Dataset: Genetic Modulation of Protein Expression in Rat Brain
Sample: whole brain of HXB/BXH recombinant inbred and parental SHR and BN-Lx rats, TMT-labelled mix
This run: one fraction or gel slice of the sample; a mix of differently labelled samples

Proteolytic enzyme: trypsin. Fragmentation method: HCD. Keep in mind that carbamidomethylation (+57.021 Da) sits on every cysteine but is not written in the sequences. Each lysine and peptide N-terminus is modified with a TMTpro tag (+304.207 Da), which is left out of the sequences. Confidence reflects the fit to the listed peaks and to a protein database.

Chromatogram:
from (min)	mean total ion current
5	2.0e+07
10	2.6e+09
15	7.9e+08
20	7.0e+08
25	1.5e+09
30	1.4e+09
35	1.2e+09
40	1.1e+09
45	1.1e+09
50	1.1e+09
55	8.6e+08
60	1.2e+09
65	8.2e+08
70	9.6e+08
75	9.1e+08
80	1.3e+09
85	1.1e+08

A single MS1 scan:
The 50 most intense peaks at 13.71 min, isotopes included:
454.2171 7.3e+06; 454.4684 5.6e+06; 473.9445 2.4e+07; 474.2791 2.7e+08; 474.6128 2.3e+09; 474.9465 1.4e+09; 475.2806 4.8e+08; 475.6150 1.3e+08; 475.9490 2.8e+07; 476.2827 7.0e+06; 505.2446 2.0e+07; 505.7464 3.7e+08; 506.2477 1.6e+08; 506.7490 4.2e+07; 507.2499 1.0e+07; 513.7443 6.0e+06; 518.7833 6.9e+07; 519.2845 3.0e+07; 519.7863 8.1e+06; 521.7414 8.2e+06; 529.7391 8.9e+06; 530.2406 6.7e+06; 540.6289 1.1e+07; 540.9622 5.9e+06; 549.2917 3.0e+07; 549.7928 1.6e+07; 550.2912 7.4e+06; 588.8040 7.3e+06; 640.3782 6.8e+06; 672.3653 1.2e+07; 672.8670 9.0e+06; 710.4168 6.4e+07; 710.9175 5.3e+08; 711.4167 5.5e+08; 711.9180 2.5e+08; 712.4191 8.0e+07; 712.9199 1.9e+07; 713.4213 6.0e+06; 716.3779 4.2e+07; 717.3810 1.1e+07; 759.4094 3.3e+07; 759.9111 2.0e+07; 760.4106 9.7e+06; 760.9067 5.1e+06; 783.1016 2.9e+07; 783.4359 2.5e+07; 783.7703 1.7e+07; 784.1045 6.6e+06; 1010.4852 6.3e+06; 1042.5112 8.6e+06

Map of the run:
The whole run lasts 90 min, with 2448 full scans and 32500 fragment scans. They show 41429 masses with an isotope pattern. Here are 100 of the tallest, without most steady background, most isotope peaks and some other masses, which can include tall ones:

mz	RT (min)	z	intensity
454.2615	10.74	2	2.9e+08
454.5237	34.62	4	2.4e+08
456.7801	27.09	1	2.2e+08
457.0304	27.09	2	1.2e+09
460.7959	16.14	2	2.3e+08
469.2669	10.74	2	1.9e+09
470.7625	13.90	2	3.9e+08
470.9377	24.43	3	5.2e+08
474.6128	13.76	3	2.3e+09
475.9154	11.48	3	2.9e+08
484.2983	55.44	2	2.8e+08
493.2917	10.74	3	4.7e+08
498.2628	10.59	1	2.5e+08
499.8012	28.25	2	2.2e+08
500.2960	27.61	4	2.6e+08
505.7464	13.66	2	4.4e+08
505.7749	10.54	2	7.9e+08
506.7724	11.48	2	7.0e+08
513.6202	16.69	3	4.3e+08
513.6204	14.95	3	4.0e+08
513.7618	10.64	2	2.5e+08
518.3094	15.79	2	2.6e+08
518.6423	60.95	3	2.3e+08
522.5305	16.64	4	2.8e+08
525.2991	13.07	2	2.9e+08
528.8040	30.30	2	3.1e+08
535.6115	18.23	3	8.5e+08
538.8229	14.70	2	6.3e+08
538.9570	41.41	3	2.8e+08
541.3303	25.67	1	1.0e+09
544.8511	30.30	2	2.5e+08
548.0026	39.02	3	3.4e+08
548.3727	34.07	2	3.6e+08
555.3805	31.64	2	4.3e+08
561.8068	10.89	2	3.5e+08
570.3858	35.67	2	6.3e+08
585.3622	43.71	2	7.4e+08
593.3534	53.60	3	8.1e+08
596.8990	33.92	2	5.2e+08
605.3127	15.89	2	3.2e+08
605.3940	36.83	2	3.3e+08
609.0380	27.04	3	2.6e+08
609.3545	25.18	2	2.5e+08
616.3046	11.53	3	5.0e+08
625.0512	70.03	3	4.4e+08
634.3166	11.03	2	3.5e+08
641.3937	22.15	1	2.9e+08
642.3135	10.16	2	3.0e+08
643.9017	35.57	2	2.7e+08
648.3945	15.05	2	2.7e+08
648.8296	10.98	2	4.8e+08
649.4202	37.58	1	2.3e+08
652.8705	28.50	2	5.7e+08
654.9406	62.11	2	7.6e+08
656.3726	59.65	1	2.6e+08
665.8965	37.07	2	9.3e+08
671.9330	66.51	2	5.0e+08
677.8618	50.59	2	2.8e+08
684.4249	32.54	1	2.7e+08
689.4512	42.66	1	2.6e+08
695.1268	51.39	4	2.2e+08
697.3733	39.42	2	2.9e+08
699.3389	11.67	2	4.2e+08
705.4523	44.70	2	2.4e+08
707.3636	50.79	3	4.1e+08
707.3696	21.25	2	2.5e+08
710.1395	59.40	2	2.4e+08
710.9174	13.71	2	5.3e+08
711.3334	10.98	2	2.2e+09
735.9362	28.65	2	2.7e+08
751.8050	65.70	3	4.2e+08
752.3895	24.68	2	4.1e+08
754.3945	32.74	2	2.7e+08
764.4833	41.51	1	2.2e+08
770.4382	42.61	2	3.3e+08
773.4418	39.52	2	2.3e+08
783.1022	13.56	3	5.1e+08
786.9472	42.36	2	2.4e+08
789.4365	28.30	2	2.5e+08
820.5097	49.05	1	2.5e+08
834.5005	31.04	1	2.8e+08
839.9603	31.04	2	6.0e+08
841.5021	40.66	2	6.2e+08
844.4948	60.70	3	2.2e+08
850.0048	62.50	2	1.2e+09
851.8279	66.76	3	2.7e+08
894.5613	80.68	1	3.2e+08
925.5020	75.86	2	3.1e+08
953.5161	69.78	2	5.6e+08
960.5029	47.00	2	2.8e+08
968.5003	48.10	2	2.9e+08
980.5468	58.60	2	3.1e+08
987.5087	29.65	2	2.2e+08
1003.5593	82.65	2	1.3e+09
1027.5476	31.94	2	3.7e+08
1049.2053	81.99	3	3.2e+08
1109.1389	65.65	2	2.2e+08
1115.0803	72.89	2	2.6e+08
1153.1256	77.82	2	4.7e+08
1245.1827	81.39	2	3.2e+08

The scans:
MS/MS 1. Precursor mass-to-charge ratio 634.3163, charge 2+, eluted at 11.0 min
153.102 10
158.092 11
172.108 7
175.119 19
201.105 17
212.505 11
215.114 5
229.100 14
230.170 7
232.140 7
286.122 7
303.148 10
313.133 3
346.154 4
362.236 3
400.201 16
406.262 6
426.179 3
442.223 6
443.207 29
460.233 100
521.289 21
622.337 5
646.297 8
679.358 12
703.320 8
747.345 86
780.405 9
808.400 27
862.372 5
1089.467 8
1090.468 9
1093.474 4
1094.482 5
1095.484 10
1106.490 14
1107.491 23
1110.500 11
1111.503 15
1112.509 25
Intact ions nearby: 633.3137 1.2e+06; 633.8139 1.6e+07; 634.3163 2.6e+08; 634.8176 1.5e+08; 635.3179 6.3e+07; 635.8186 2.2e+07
Interpretation: TDTGEPMGR (confident)
From: Heat shock protein HSP 90-alpha (Hsp90aa1, P82995)
What each peak is: 175.119 y1; 232.140 y2; 460.233 y4; 646.297 y6; 747.345 y7; 862.372 y8; 406.262 b1; 521.289 b2; 622.337 b3; 679.358 b4; 808.400 b5; 158.092 y1-NH3; 215.114 y2-NH3; 346.154 y3-NH3; 442.223 y4-H2O; 443.207 y4-NH3; 780.405 a5; 201.105 PM-CO internal; 229.100 PM internal; 286.122 PMG internal

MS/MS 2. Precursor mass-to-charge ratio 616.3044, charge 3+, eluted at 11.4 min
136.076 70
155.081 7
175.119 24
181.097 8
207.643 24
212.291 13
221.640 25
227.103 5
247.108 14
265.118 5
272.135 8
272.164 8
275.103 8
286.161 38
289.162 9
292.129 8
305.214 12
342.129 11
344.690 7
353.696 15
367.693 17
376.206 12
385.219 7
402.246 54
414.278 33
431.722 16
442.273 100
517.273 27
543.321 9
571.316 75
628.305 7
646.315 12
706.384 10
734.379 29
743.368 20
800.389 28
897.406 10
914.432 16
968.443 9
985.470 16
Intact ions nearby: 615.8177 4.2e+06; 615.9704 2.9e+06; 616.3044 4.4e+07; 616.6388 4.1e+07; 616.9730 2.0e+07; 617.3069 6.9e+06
Interpretation: HEYQANGPEDLNR (confident)
From: Destrin (Dstn, Q7M0E3)
What each peak is: 175.119 y1; 289.162 y2; 402.246 y3; 517.273 y4; 646.315 y5; 743.368 y6; 800.389 y7; 914.432 y8; 985.470 y9; 442.273 b1; 221.640 b1++; 571.316 b2; 286.161 b2++; 734.379 b3; 367.693 b3++; 431.722 b4++; 272.135 y2-NH3; 385.219 y3-NH3; 628.305 y5-H2O; 897.406 y8-NH3; 968.443 y9-NH3; 414.278 a1; 543.321 a2; 706.384 a3; 155.081 GP internal; 227.103 PE internal; 292.129 YQ internal; 342.129 PED internal; 136.076 immonium Y; 305.214 cleaved tag

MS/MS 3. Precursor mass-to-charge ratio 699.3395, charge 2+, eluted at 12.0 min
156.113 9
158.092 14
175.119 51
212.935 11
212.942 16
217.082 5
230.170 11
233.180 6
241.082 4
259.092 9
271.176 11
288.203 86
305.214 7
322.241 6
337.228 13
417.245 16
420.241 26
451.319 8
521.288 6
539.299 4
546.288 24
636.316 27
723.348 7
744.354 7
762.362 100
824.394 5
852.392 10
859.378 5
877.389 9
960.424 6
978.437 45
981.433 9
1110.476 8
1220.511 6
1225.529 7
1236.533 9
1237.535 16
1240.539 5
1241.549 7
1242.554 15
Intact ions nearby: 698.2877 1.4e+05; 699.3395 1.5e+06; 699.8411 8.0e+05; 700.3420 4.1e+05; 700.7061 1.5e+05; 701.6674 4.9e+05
Interpretation: DTDSEEEIR (confident)
From: Calmodulin-1 (Calm1, P0DP29) (or a close relative)
What each peak is: 175.119 y1; 288.203 y2; 417.245 y3; 546.288 y4; 762.362 y6; 877.389 y7; 978.437 y8; 420.241 b1; 521.288 b2; 636.316 b3; 723.348 b4; 852.392 b5; 981.433 b6; 1110.476 b7; 158.092 y1-NH3; 271.176 y2-NH3; 744.354 y6-H2O; 859.378 y7-H2O; 960.424 y8-H2O; 824.394 a5; 217.082 TD internal; 241.082 EE-H2O internal; 259.092 EE internal; 305.214 cleaved tag

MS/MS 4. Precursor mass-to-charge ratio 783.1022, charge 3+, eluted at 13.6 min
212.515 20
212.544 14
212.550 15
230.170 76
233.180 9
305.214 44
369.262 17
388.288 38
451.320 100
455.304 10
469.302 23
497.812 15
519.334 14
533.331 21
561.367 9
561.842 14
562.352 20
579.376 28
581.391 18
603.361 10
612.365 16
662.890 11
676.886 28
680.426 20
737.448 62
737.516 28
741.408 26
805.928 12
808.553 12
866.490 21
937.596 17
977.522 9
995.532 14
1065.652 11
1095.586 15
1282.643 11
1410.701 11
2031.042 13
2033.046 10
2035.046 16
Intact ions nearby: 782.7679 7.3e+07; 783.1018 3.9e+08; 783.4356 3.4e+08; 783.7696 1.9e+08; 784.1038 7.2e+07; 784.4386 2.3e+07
Interpretation: KAEGAGTEEEGTQK (confident)
From: Brain acid soluble protein 1 (Basp1, Q05175)
What each peak is: 451.320 y1; 579.376 y2; 680.426 y3; 737.448 y4; 866.490 y5; 995.532 y6; 1282.643 y9; 1410.701 y11; 737.516 b1; 369.262 b1++; 808.553 b2; 937.596 b3; 469.302 b3++; 497.812 b4++; 1065.652 b5; 533.331 b5++; 561.842 b6++; 612.365 b7++; 676.886 b8++; 741.408 b9++; 805.928 b10++; 561.367 y2-H2O; 562.352 y2-NH3; 977.522 y6-H2O; 603.361 b7-H2O++; 305.214 cleaved tag

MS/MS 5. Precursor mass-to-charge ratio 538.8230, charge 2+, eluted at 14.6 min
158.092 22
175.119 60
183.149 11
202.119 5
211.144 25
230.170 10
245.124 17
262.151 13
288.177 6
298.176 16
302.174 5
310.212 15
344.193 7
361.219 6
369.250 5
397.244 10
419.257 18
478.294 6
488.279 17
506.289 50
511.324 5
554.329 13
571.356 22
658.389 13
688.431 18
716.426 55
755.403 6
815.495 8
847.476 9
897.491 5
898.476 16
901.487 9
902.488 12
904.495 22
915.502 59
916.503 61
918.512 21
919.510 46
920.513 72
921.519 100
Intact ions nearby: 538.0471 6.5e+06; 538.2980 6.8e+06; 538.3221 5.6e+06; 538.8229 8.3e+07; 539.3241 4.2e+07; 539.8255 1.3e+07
Interpretation: NSPLVSR (confident)
From: Malate dehydrogenase, mitochondrial (Mdh2, P04636)
What each peak is: 175.119 y1; 262.151 y2; 361.219 y3; 571.356 y5; 658.389 y6; 419.257 b1; 506.289 b2; 716.426 b4; 815.495 b5; 158.092 y1-NH3; 245.124 y2-NH3; 344.193 y3-NH3; 554.329 y5-NH3; 488.279 b2-H2O; 478.294 a2; 688.431 a4; 298.176 SPL internal; 310.212 PLV internal; 397.244 SPLV internal

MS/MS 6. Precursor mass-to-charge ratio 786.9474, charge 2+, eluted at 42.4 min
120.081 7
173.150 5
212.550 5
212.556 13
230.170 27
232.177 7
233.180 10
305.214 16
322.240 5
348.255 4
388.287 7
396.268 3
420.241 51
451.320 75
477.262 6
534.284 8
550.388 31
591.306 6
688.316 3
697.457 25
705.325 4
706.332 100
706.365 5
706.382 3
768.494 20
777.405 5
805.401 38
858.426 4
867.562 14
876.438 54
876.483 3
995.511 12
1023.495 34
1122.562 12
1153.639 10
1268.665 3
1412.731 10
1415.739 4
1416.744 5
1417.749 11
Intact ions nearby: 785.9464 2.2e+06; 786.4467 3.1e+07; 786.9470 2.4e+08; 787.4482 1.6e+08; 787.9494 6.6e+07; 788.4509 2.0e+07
Interpretation: DGGGDVAFVK (confident)
From: Serotransferrin (Tf, P12346)
What each peak is: 451.320 y1; 550.388 y2; 697.457 y3; 768.494 y4; 867.562 y5; 420.241 b1; 477.262 b2; 534.284 b3; 591.306 b4; 706.332 b5; 805.401 b6; 876.438 b7; 688.316 b5-H2O; 858.426 b7-H2O; 777.405 a6; 120.081 immonium F; 305.214 cleaved tag

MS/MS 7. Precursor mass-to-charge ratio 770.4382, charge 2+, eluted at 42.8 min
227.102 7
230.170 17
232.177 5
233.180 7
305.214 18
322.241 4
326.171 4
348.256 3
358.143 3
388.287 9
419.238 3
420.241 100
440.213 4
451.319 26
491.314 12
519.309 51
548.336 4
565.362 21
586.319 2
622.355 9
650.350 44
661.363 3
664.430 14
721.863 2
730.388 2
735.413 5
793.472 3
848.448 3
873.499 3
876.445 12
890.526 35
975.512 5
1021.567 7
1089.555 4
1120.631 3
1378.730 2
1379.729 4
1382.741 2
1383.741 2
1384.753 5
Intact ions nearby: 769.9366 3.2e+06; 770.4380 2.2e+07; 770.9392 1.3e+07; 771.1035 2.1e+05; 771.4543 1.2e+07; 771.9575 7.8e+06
Interpretation: DVMPEVNK (confident)
From: Glucose-6-phosphate isomerase (Gpi, Q6P6V0)
What each peak is: 451.319 y1; 565.362 y2; 664.430 y3; 793.472 y4; 890.526 y5; 1021.567 y6; 1120.631 y7; 420.241 b1; 519.309 b2; 650.350 b3; 876.445 b5; 975.512 b6; 1089.555 b7; 548.336 y2-NH3; 873.499 y5-NH3; 491.314 a2; 622.355 a3; 848.448 a5; 227.102 PE internal; 326.171 PEV internal; 358.143 MPE internal; 440.213 PEVN internal; 305.214 cleaved tag

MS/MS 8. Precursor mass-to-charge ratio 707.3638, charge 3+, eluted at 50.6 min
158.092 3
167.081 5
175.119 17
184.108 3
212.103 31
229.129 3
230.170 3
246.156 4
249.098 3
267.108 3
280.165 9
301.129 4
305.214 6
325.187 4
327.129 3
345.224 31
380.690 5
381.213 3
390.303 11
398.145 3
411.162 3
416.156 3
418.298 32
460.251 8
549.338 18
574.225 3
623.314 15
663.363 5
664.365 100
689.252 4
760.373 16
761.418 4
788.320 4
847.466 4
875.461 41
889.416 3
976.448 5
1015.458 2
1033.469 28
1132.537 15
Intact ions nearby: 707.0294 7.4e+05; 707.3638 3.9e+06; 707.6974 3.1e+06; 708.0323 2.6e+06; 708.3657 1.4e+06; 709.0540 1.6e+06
Interpretation: IMDPNIVGSEHYDVAR (confident)
From: ATP synthase F(1) complex catalytic subunit beta, mitochondrial (Atp5f1b, P10719)
What each peak is: 175.119 y1; 246.156 y2; 345.224 y3; 460.251 y4; 623.314 y5; 760.373 y6; 380.690 y6++; 889.416 y7; 976.448 y8; 1033.469 y9; 1132.537 y10; 418.298 b1; 549.338 b2; 664.365 b3; 761.418 b4; 875.461 b5; 158.092 y1-NH3; 229.129 y2-NH3; 1015.458 y9-H2O; 390.303 a1; 847.466 a5; 184.108 PN-CO internal; 212.103 PN internal; 249.098 EH-H2O internal; 267.108 EH internal; 301.129 HY internal; 325.187 PNI internal; 327.129 DPN internal; 411.162 GSEH internal; 416.156 HYD internal; 305.214 cleaved tag

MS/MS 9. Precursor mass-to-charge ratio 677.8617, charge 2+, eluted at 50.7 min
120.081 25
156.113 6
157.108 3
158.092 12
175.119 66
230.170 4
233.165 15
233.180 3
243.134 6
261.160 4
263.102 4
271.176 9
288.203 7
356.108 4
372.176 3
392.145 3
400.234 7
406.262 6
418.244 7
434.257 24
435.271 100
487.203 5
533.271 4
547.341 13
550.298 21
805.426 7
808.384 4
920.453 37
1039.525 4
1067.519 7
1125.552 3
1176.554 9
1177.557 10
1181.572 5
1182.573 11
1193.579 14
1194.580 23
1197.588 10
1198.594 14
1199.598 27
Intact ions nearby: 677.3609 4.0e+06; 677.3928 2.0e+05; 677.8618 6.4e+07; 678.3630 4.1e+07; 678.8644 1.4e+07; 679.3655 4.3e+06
Interpretation: ELEEDFIR (confident)
From: Coactosin-like protein (Cotl1, B0BNA5)
What each peak is: 175.119 y1; 288.203 y2; 435.271 y3; 550.298 y4; 808.384 y6; 434.257 b1; 547.341 b2; 805.426 b4; 920.453 b5; 1067.519 b6; 157.108 y1-H2O; 158.092 y1-NH3; 271.176 y2-NH3; 418.244 y3-NH3; 533.271 y4-NH3; 406.262 a1; 1039.525 a6; 233.165 FI-CO internal; 243.134 LE internal; 261.160 FI internal; 263.102 DF internal; 372.176 LEE internal; 392.145 EDF internal; 487.203 LEED internal; 120.081 immonium F

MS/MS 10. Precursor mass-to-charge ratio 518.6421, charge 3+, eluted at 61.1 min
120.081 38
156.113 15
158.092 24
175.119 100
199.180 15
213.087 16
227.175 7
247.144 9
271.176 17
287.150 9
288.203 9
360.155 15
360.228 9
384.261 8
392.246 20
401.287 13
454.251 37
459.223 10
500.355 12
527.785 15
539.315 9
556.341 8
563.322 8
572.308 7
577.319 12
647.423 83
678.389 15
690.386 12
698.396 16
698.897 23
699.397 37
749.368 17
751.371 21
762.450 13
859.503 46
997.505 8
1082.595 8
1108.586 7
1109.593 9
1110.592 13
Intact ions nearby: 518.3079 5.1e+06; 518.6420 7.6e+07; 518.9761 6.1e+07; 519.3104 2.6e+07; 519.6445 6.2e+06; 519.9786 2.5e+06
Interpretation: SFRPDFVLIR (confident)
From: Synapsin-2 (Syn2, Q63537)
What each peak is: 175.119 y1; 288.203 y2; 401.287 y3; 500.355 y4; 647.423 y5; 762.450 y6; 859.503 y7; 392.246 b1; 539.315 b2; 454.251 b5++; 527.785 b6++; 577.319 b7++; 158.092 y1-NH3; 271.176 y2-NH3; 384.261 y3-NH3; 678.389 b3-NH3; 199.180 LI-CO internal; 213.087 PD internal; 227.175 LI internal; 247.144 FV internal; 360.155 PDF internal; 360.228 FVL internal; 459.223 PDFV internal; 572.308 PDFVL internal; 120.081 immonium F

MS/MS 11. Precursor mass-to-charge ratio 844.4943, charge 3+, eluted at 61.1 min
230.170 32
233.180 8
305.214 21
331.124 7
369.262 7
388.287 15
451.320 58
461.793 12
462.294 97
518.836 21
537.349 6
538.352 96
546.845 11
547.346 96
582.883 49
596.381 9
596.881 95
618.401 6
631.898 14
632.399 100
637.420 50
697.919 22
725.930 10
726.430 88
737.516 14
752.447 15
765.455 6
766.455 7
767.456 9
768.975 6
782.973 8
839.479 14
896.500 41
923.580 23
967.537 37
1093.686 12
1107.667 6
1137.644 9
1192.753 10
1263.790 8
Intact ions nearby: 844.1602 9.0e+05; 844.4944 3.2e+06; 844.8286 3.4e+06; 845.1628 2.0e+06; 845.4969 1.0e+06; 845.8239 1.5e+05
Interpretation: KADIGVAMGIAGSDVSK (confident)
From: Sodium/potassium-transporting ATPase subunit alpha-3 (Atp1a3, P06687)
What each peak is: 451.320 y1; 538.352 y2; 637.420 y3; 752.447 y4; 839.479 y5; 896.500 y6; 967.537 y7; 1137.644 y9; 737.516 b1; 369.262 b1++; 923.580 b3; 462.294 b3++; 518.836 b4++; 1093.686 b5; 547.346 b5++; 1192.753 b6; 596.881 b6++; 1263.790 b7; 632.399 b7++; 697.919 b8++; 726.430 b9++; 782.973 b10++; 331.124 AGSD internal; 305.214 cleaved tag

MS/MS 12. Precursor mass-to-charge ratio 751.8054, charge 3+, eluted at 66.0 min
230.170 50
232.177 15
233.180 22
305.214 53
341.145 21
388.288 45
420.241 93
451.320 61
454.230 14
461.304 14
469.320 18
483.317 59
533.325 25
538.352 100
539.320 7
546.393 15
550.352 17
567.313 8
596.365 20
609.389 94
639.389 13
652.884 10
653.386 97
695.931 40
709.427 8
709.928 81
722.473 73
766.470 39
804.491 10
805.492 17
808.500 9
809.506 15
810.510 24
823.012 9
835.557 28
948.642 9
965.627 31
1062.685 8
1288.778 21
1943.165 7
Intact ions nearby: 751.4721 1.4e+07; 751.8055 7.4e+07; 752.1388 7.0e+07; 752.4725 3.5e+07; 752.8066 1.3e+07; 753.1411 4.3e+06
Interpretation: DLKPENLLLASK (confident)
From: Calcium/calmodulin-dependent protein kinase type II subunit beta (Camk2b, P08413) (or a close relative)
What each peak is: 451.320 y1; 538.352 y2; 609.389 y3; 722.473 y4; 835.557 y5; 948.642 y6; 1288.778 y9; 420.241 b1; 533.325 b2; 965.627 b3; 483.317 b3++; 1062.685 b4; 596.365 b5++; 653.386 b6++; 709.928 b7++; 766.470 b8++; 823.012 b9++; 341.145 PEN internal; 454.230 PENL internal; 546.393 LK internal; 567.313 PENLL internal; 305.214 cleaved tag

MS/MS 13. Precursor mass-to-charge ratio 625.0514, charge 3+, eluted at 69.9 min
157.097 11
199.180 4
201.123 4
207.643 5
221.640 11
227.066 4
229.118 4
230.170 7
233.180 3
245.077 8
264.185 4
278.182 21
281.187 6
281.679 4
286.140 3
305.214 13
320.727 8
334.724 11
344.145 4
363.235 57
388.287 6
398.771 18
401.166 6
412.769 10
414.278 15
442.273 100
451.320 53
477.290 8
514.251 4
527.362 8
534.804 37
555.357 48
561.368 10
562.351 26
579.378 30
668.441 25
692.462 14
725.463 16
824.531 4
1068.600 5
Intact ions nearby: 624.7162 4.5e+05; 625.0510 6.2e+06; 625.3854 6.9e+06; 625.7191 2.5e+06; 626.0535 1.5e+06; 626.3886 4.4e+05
Interpretation: HLLGVEDLLQK (confident)
From: Spectrin beta chain (Sptbn1, A6JQC5)
What each peak is: 451.320 y1; 579.378 y2; 692.462 y3; 442.273 b1; 221.640 b1++; 555.357 b2; 278.182 b2++; 668.441 b3; 334.724 b3++; 725.463 b4; 363.235 b4++; 824.531 b5; 412.769 b5++; 477.290 b6++; 1068.600 b7; 534.804 b7++; 561.368 y2-H2O; 562.351 y2-NH3; 281.679 y2-NH3++; 414.278 a1; 527.362 a2; 157.097 GV internal; 201.123 VE-CO internal; 227.066 ED-H2O internal; 229.118 VE internal; 245.077 ED internal; 286.140 GVE internal; 344.145 VED internal; 401.166 GVED internal; 305.214 cleaved tag

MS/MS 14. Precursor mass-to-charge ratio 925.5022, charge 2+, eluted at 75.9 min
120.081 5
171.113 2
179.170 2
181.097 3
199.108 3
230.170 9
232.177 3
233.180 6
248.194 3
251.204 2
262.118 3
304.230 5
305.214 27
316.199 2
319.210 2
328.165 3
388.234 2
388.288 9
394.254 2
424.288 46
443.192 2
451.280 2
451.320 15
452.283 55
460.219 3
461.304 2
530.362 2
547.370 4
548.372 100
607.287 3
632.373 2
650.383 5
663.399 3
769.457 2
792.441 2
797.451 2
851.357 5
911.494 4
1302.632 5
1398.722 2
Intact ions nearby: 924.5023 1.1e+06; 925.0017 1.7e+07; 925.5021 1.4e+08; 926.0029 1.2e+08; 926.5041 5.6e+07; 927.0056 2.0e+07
Interpretation: FPTFNFEDPK (confident)
From: ATP synthase peripheral stalk subunit F6, mitochondrial (Atp5pf, P21571)
What each peak is: 451.320 y1; 548.372 y2; 663.399 y3; 792.441 y4; 1398.722 y9; 452.283 b1; 650.383 b3; 797.451 b4; 911.494 b5; 1302.632 b8; 530.362 y2-H2O; 632.373 b3-H2O; 424.288 a1; 769.457 a4; 171.113 PT-CO internal; 181.097 PT-H2O internal; 199.108 PT internal; 262.118 FN internal; 460.219 PTFN internal; 607.287 PTFNF internal; 120.081 immonium F; 305.214 cleaved tag

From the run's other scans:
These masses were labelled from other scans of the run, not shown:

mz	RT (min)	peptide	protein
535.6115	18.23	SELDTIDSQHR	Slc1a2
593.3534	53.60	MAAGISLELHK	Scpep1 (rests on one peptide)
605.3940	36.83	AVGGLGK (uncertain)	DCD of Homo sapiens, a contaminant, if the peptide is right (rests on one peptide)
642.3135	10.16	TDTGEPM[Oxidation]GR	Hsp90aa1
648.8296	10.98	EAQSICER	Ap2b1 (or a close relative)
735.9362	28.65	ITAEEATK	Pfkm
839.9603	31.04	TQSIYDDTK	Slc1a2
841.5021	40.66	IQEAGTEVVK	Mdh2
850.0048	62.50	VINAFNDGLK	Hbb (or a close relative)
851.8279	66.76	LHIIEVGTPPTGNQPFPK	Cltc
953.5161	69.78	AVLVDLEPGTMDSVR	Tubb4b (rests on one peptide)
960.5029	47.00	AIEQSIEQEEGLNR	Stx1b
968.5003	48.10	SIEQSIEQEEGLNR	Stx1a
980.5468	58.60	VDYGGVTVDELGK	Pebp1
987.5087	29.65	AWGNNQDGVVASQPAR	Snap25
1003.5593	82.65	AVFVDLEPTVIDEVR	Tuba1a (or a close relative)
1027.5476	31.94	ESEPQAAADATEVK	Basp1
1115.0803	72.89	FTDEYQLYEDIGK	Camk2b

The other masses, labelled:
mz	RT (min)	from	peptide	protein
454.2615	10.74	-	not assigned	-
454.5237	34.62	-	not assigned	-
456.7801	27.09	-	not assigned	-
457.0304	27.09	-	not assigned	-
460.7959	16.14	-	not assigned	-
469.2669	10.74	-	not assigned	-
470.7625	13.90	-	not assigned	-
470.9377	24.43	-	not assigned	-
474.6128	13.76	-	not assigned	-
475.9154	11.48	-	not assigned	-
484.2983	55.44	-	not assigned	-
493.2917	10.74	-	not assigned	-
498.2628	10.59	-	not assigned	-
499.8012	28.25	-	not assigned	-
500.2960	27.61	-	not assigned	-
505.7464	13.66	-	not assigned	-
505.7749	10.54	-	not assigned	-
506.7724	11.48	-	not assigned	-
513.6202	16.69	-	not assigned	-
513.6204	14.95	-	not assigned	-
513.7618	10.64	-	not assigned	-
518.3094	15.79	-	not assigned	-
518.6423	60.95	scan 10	SFRPDFVLIR	Syn2
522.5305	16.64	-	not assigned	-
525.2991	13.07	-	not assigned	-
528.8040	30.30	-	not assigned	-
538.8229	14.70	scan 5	NSPLVSR	Mdh2
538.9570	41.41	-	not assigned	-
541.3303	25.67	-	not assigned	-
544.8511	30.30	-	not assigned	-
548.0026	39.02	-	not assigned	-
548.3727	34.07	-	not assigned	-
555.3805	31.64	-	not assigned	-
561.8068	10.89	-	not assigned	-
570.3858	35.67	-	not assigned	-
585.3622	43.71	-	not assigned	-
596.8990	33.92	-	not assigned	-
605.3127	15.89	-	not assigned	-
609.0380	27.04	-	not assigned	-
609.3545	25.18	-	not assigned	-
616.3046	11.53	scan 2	HEYQANGPEDLNR	Dstn
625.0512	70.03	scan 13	HLLGVEDLLQK	Sptbn1
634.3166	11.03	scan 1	TDTGEPMGR	Hsp90aa1
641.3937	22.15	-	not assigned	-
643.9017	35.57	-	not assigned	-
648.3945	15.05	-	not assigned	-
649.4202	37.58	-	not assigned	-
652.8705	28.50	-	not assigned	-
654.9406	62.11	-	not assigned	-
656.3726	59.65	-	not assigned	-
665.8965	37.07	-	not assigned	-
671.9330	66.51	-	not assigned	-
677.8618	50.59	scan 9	ELEEDFIR	Cotl1
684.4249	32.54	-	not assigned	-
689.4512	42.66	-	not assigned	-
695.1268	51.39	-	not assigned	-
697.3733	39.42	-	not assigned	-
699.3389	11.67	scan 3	DTDSEEEIR	Calm1 (or a close relative)
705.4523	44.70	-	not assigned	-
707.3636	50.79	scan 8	IMDPNIVGSEHYDVAR	Atp5f1b
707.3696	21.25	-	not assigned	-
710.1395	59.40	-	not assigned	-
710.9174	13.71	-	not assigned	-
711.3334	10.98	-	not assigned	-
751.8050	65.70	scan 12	DLKPENLLLASK	Camk2b (or a close relative)
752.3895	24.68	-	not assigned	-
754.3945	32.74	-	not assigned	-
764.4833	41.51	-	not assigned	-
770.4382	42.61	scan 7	DVMPEVNK	Gpi
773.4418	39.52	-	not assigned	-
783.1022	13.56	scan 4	KAEGAGTEEEGTQK	Basp1
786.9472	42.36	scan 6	DGGGDVAFVK	Tf
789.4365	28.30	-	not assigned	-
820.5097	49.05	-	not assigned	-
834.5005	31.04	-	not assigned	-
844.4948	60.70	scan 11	KADIGVAMGIAGSDVSK	Atp1a3
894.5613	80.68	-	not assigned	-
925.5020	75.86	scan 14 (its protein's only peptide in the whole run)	FPTFNFEDPK	Atp5pf (rests on one peptide)
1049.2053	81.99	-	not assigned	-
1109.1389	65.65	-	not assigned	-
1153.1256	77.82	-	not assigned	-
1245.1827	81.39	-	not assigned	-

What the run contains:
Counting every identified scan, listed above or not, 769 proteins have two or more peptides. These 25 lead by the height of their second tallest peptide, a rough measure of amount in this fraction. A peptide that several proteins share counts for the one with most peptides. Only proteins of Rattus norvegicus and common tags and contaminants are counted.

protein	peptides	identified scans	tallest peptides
Malate dehydrogenase, mitochondrial (Mdh2, P04636)	4	19	6.3e+08 6.2e+08 7.7e+07
Amino acid transporter (Slc1a2, Q8K5B5)	3	33	8.5e+08 6.0e+08 1.3e+06
Brain acid soluble protein 1 (Basp1, Q05175)	3	32	5.1e+08 3.7e+08 1.4e+06
Calcium/calmodulin-dependent protein kinase type II subunit beta (Camk2b, P08413)	5	12	4.2e+08 2.6e+08 3.5e+06
Gelsolin (Gsn, Q68FP1)	2	2	3.8e+08 2.3e+08
V-type proton ATPase catalytic subunit A (Atp6v1a, A0A1W2Q641)	4	15	2.0e+08 1.8e+08 4.4e+06
Hemoglobin subunit beta-1 (Hbb, P02091)	9	30	1.2e+09 1.6e+08 1.5e+07
Microtubule-associated protein 1B (Map1b, P15205)	8	16	1.8e+08 1.6e+08 1.2e+08
Sodium/potassium-transporting ATPase subunit alpha-3 (Atp1a3, P06687)	17	58	2.2e+08 1.4e+08 4.2e+07
Calmodulin-1 (Calm1, P0DP29)	6	15	4.2e+08 1.4e+08 1.1e+08
Ubiquitin carboxyl-terminal hydrolase isozyme L1 (Uchl1, Q00981)	3	8	1.5e+08 1.3e+08 1.9e+07
Spectrin beta chain (Sptbn1, A6JQC5)	18	46	4.4e+08 1.1e+08 9.8e+07
Ras-related C3 botulinum toxin substrate 1 (Rac1, Q6RUV5)	2	6	1.6e+08 1.1e+08
Clathrin heavy chain 1 (Cltc, P11442)	13	24	2.7e+08 9.5e+07 7.3e+07
Serotransferrin (Tf, P12346)	5	8	2.4e+08 9.3e+07 1.2e+07
Alpha-internexin (Ina, P23565)	9	17	1.9e+08 9.2e+07 2.3e+07
Dihydropyrimidinase-related protein 2 (Dpysl2, P47942)	3	34	6.6e+08 8.7e+07 3.0e+06
Adenylyl cyclase-associated protein 1 (Cap1, Q08163)	2	5	8.8e+07 7.9e+07
Syntaxin-1B (Stx1b, P61265)	4	14	2.8e+08 7.8e+07 6.7e+06
Synapsin-2 (Syn2, Q63537)	3	9	2.3e+08 7.2e+07 5.6e+06
Rab GDP dissociation inhibitor alpha (Gdi1, P50398)	3	8	1.1e+08 7.2e+07 9.4e+06
Spectrin beta chain, non-erythrocytic 2 (Sptbn2, Q9QWN8)	12	26	1.7e+08 6.8e+07 2.8e+07
Spectrin alpha chain, non-erythrocytic 1 (Sptan1, P16086)	13	21	1.5e+08 6.7e+07 5.1e+07
Synaptosomal-associated protein 25 (Snap25, P60881)	5	15	2.2e+08 6.4e+07 2.4e+06
Heat shock protein HSP 90-alpha (Hsp90aa1, P82995)	6	22	3.5e+08 6.3e+07 2.6e+07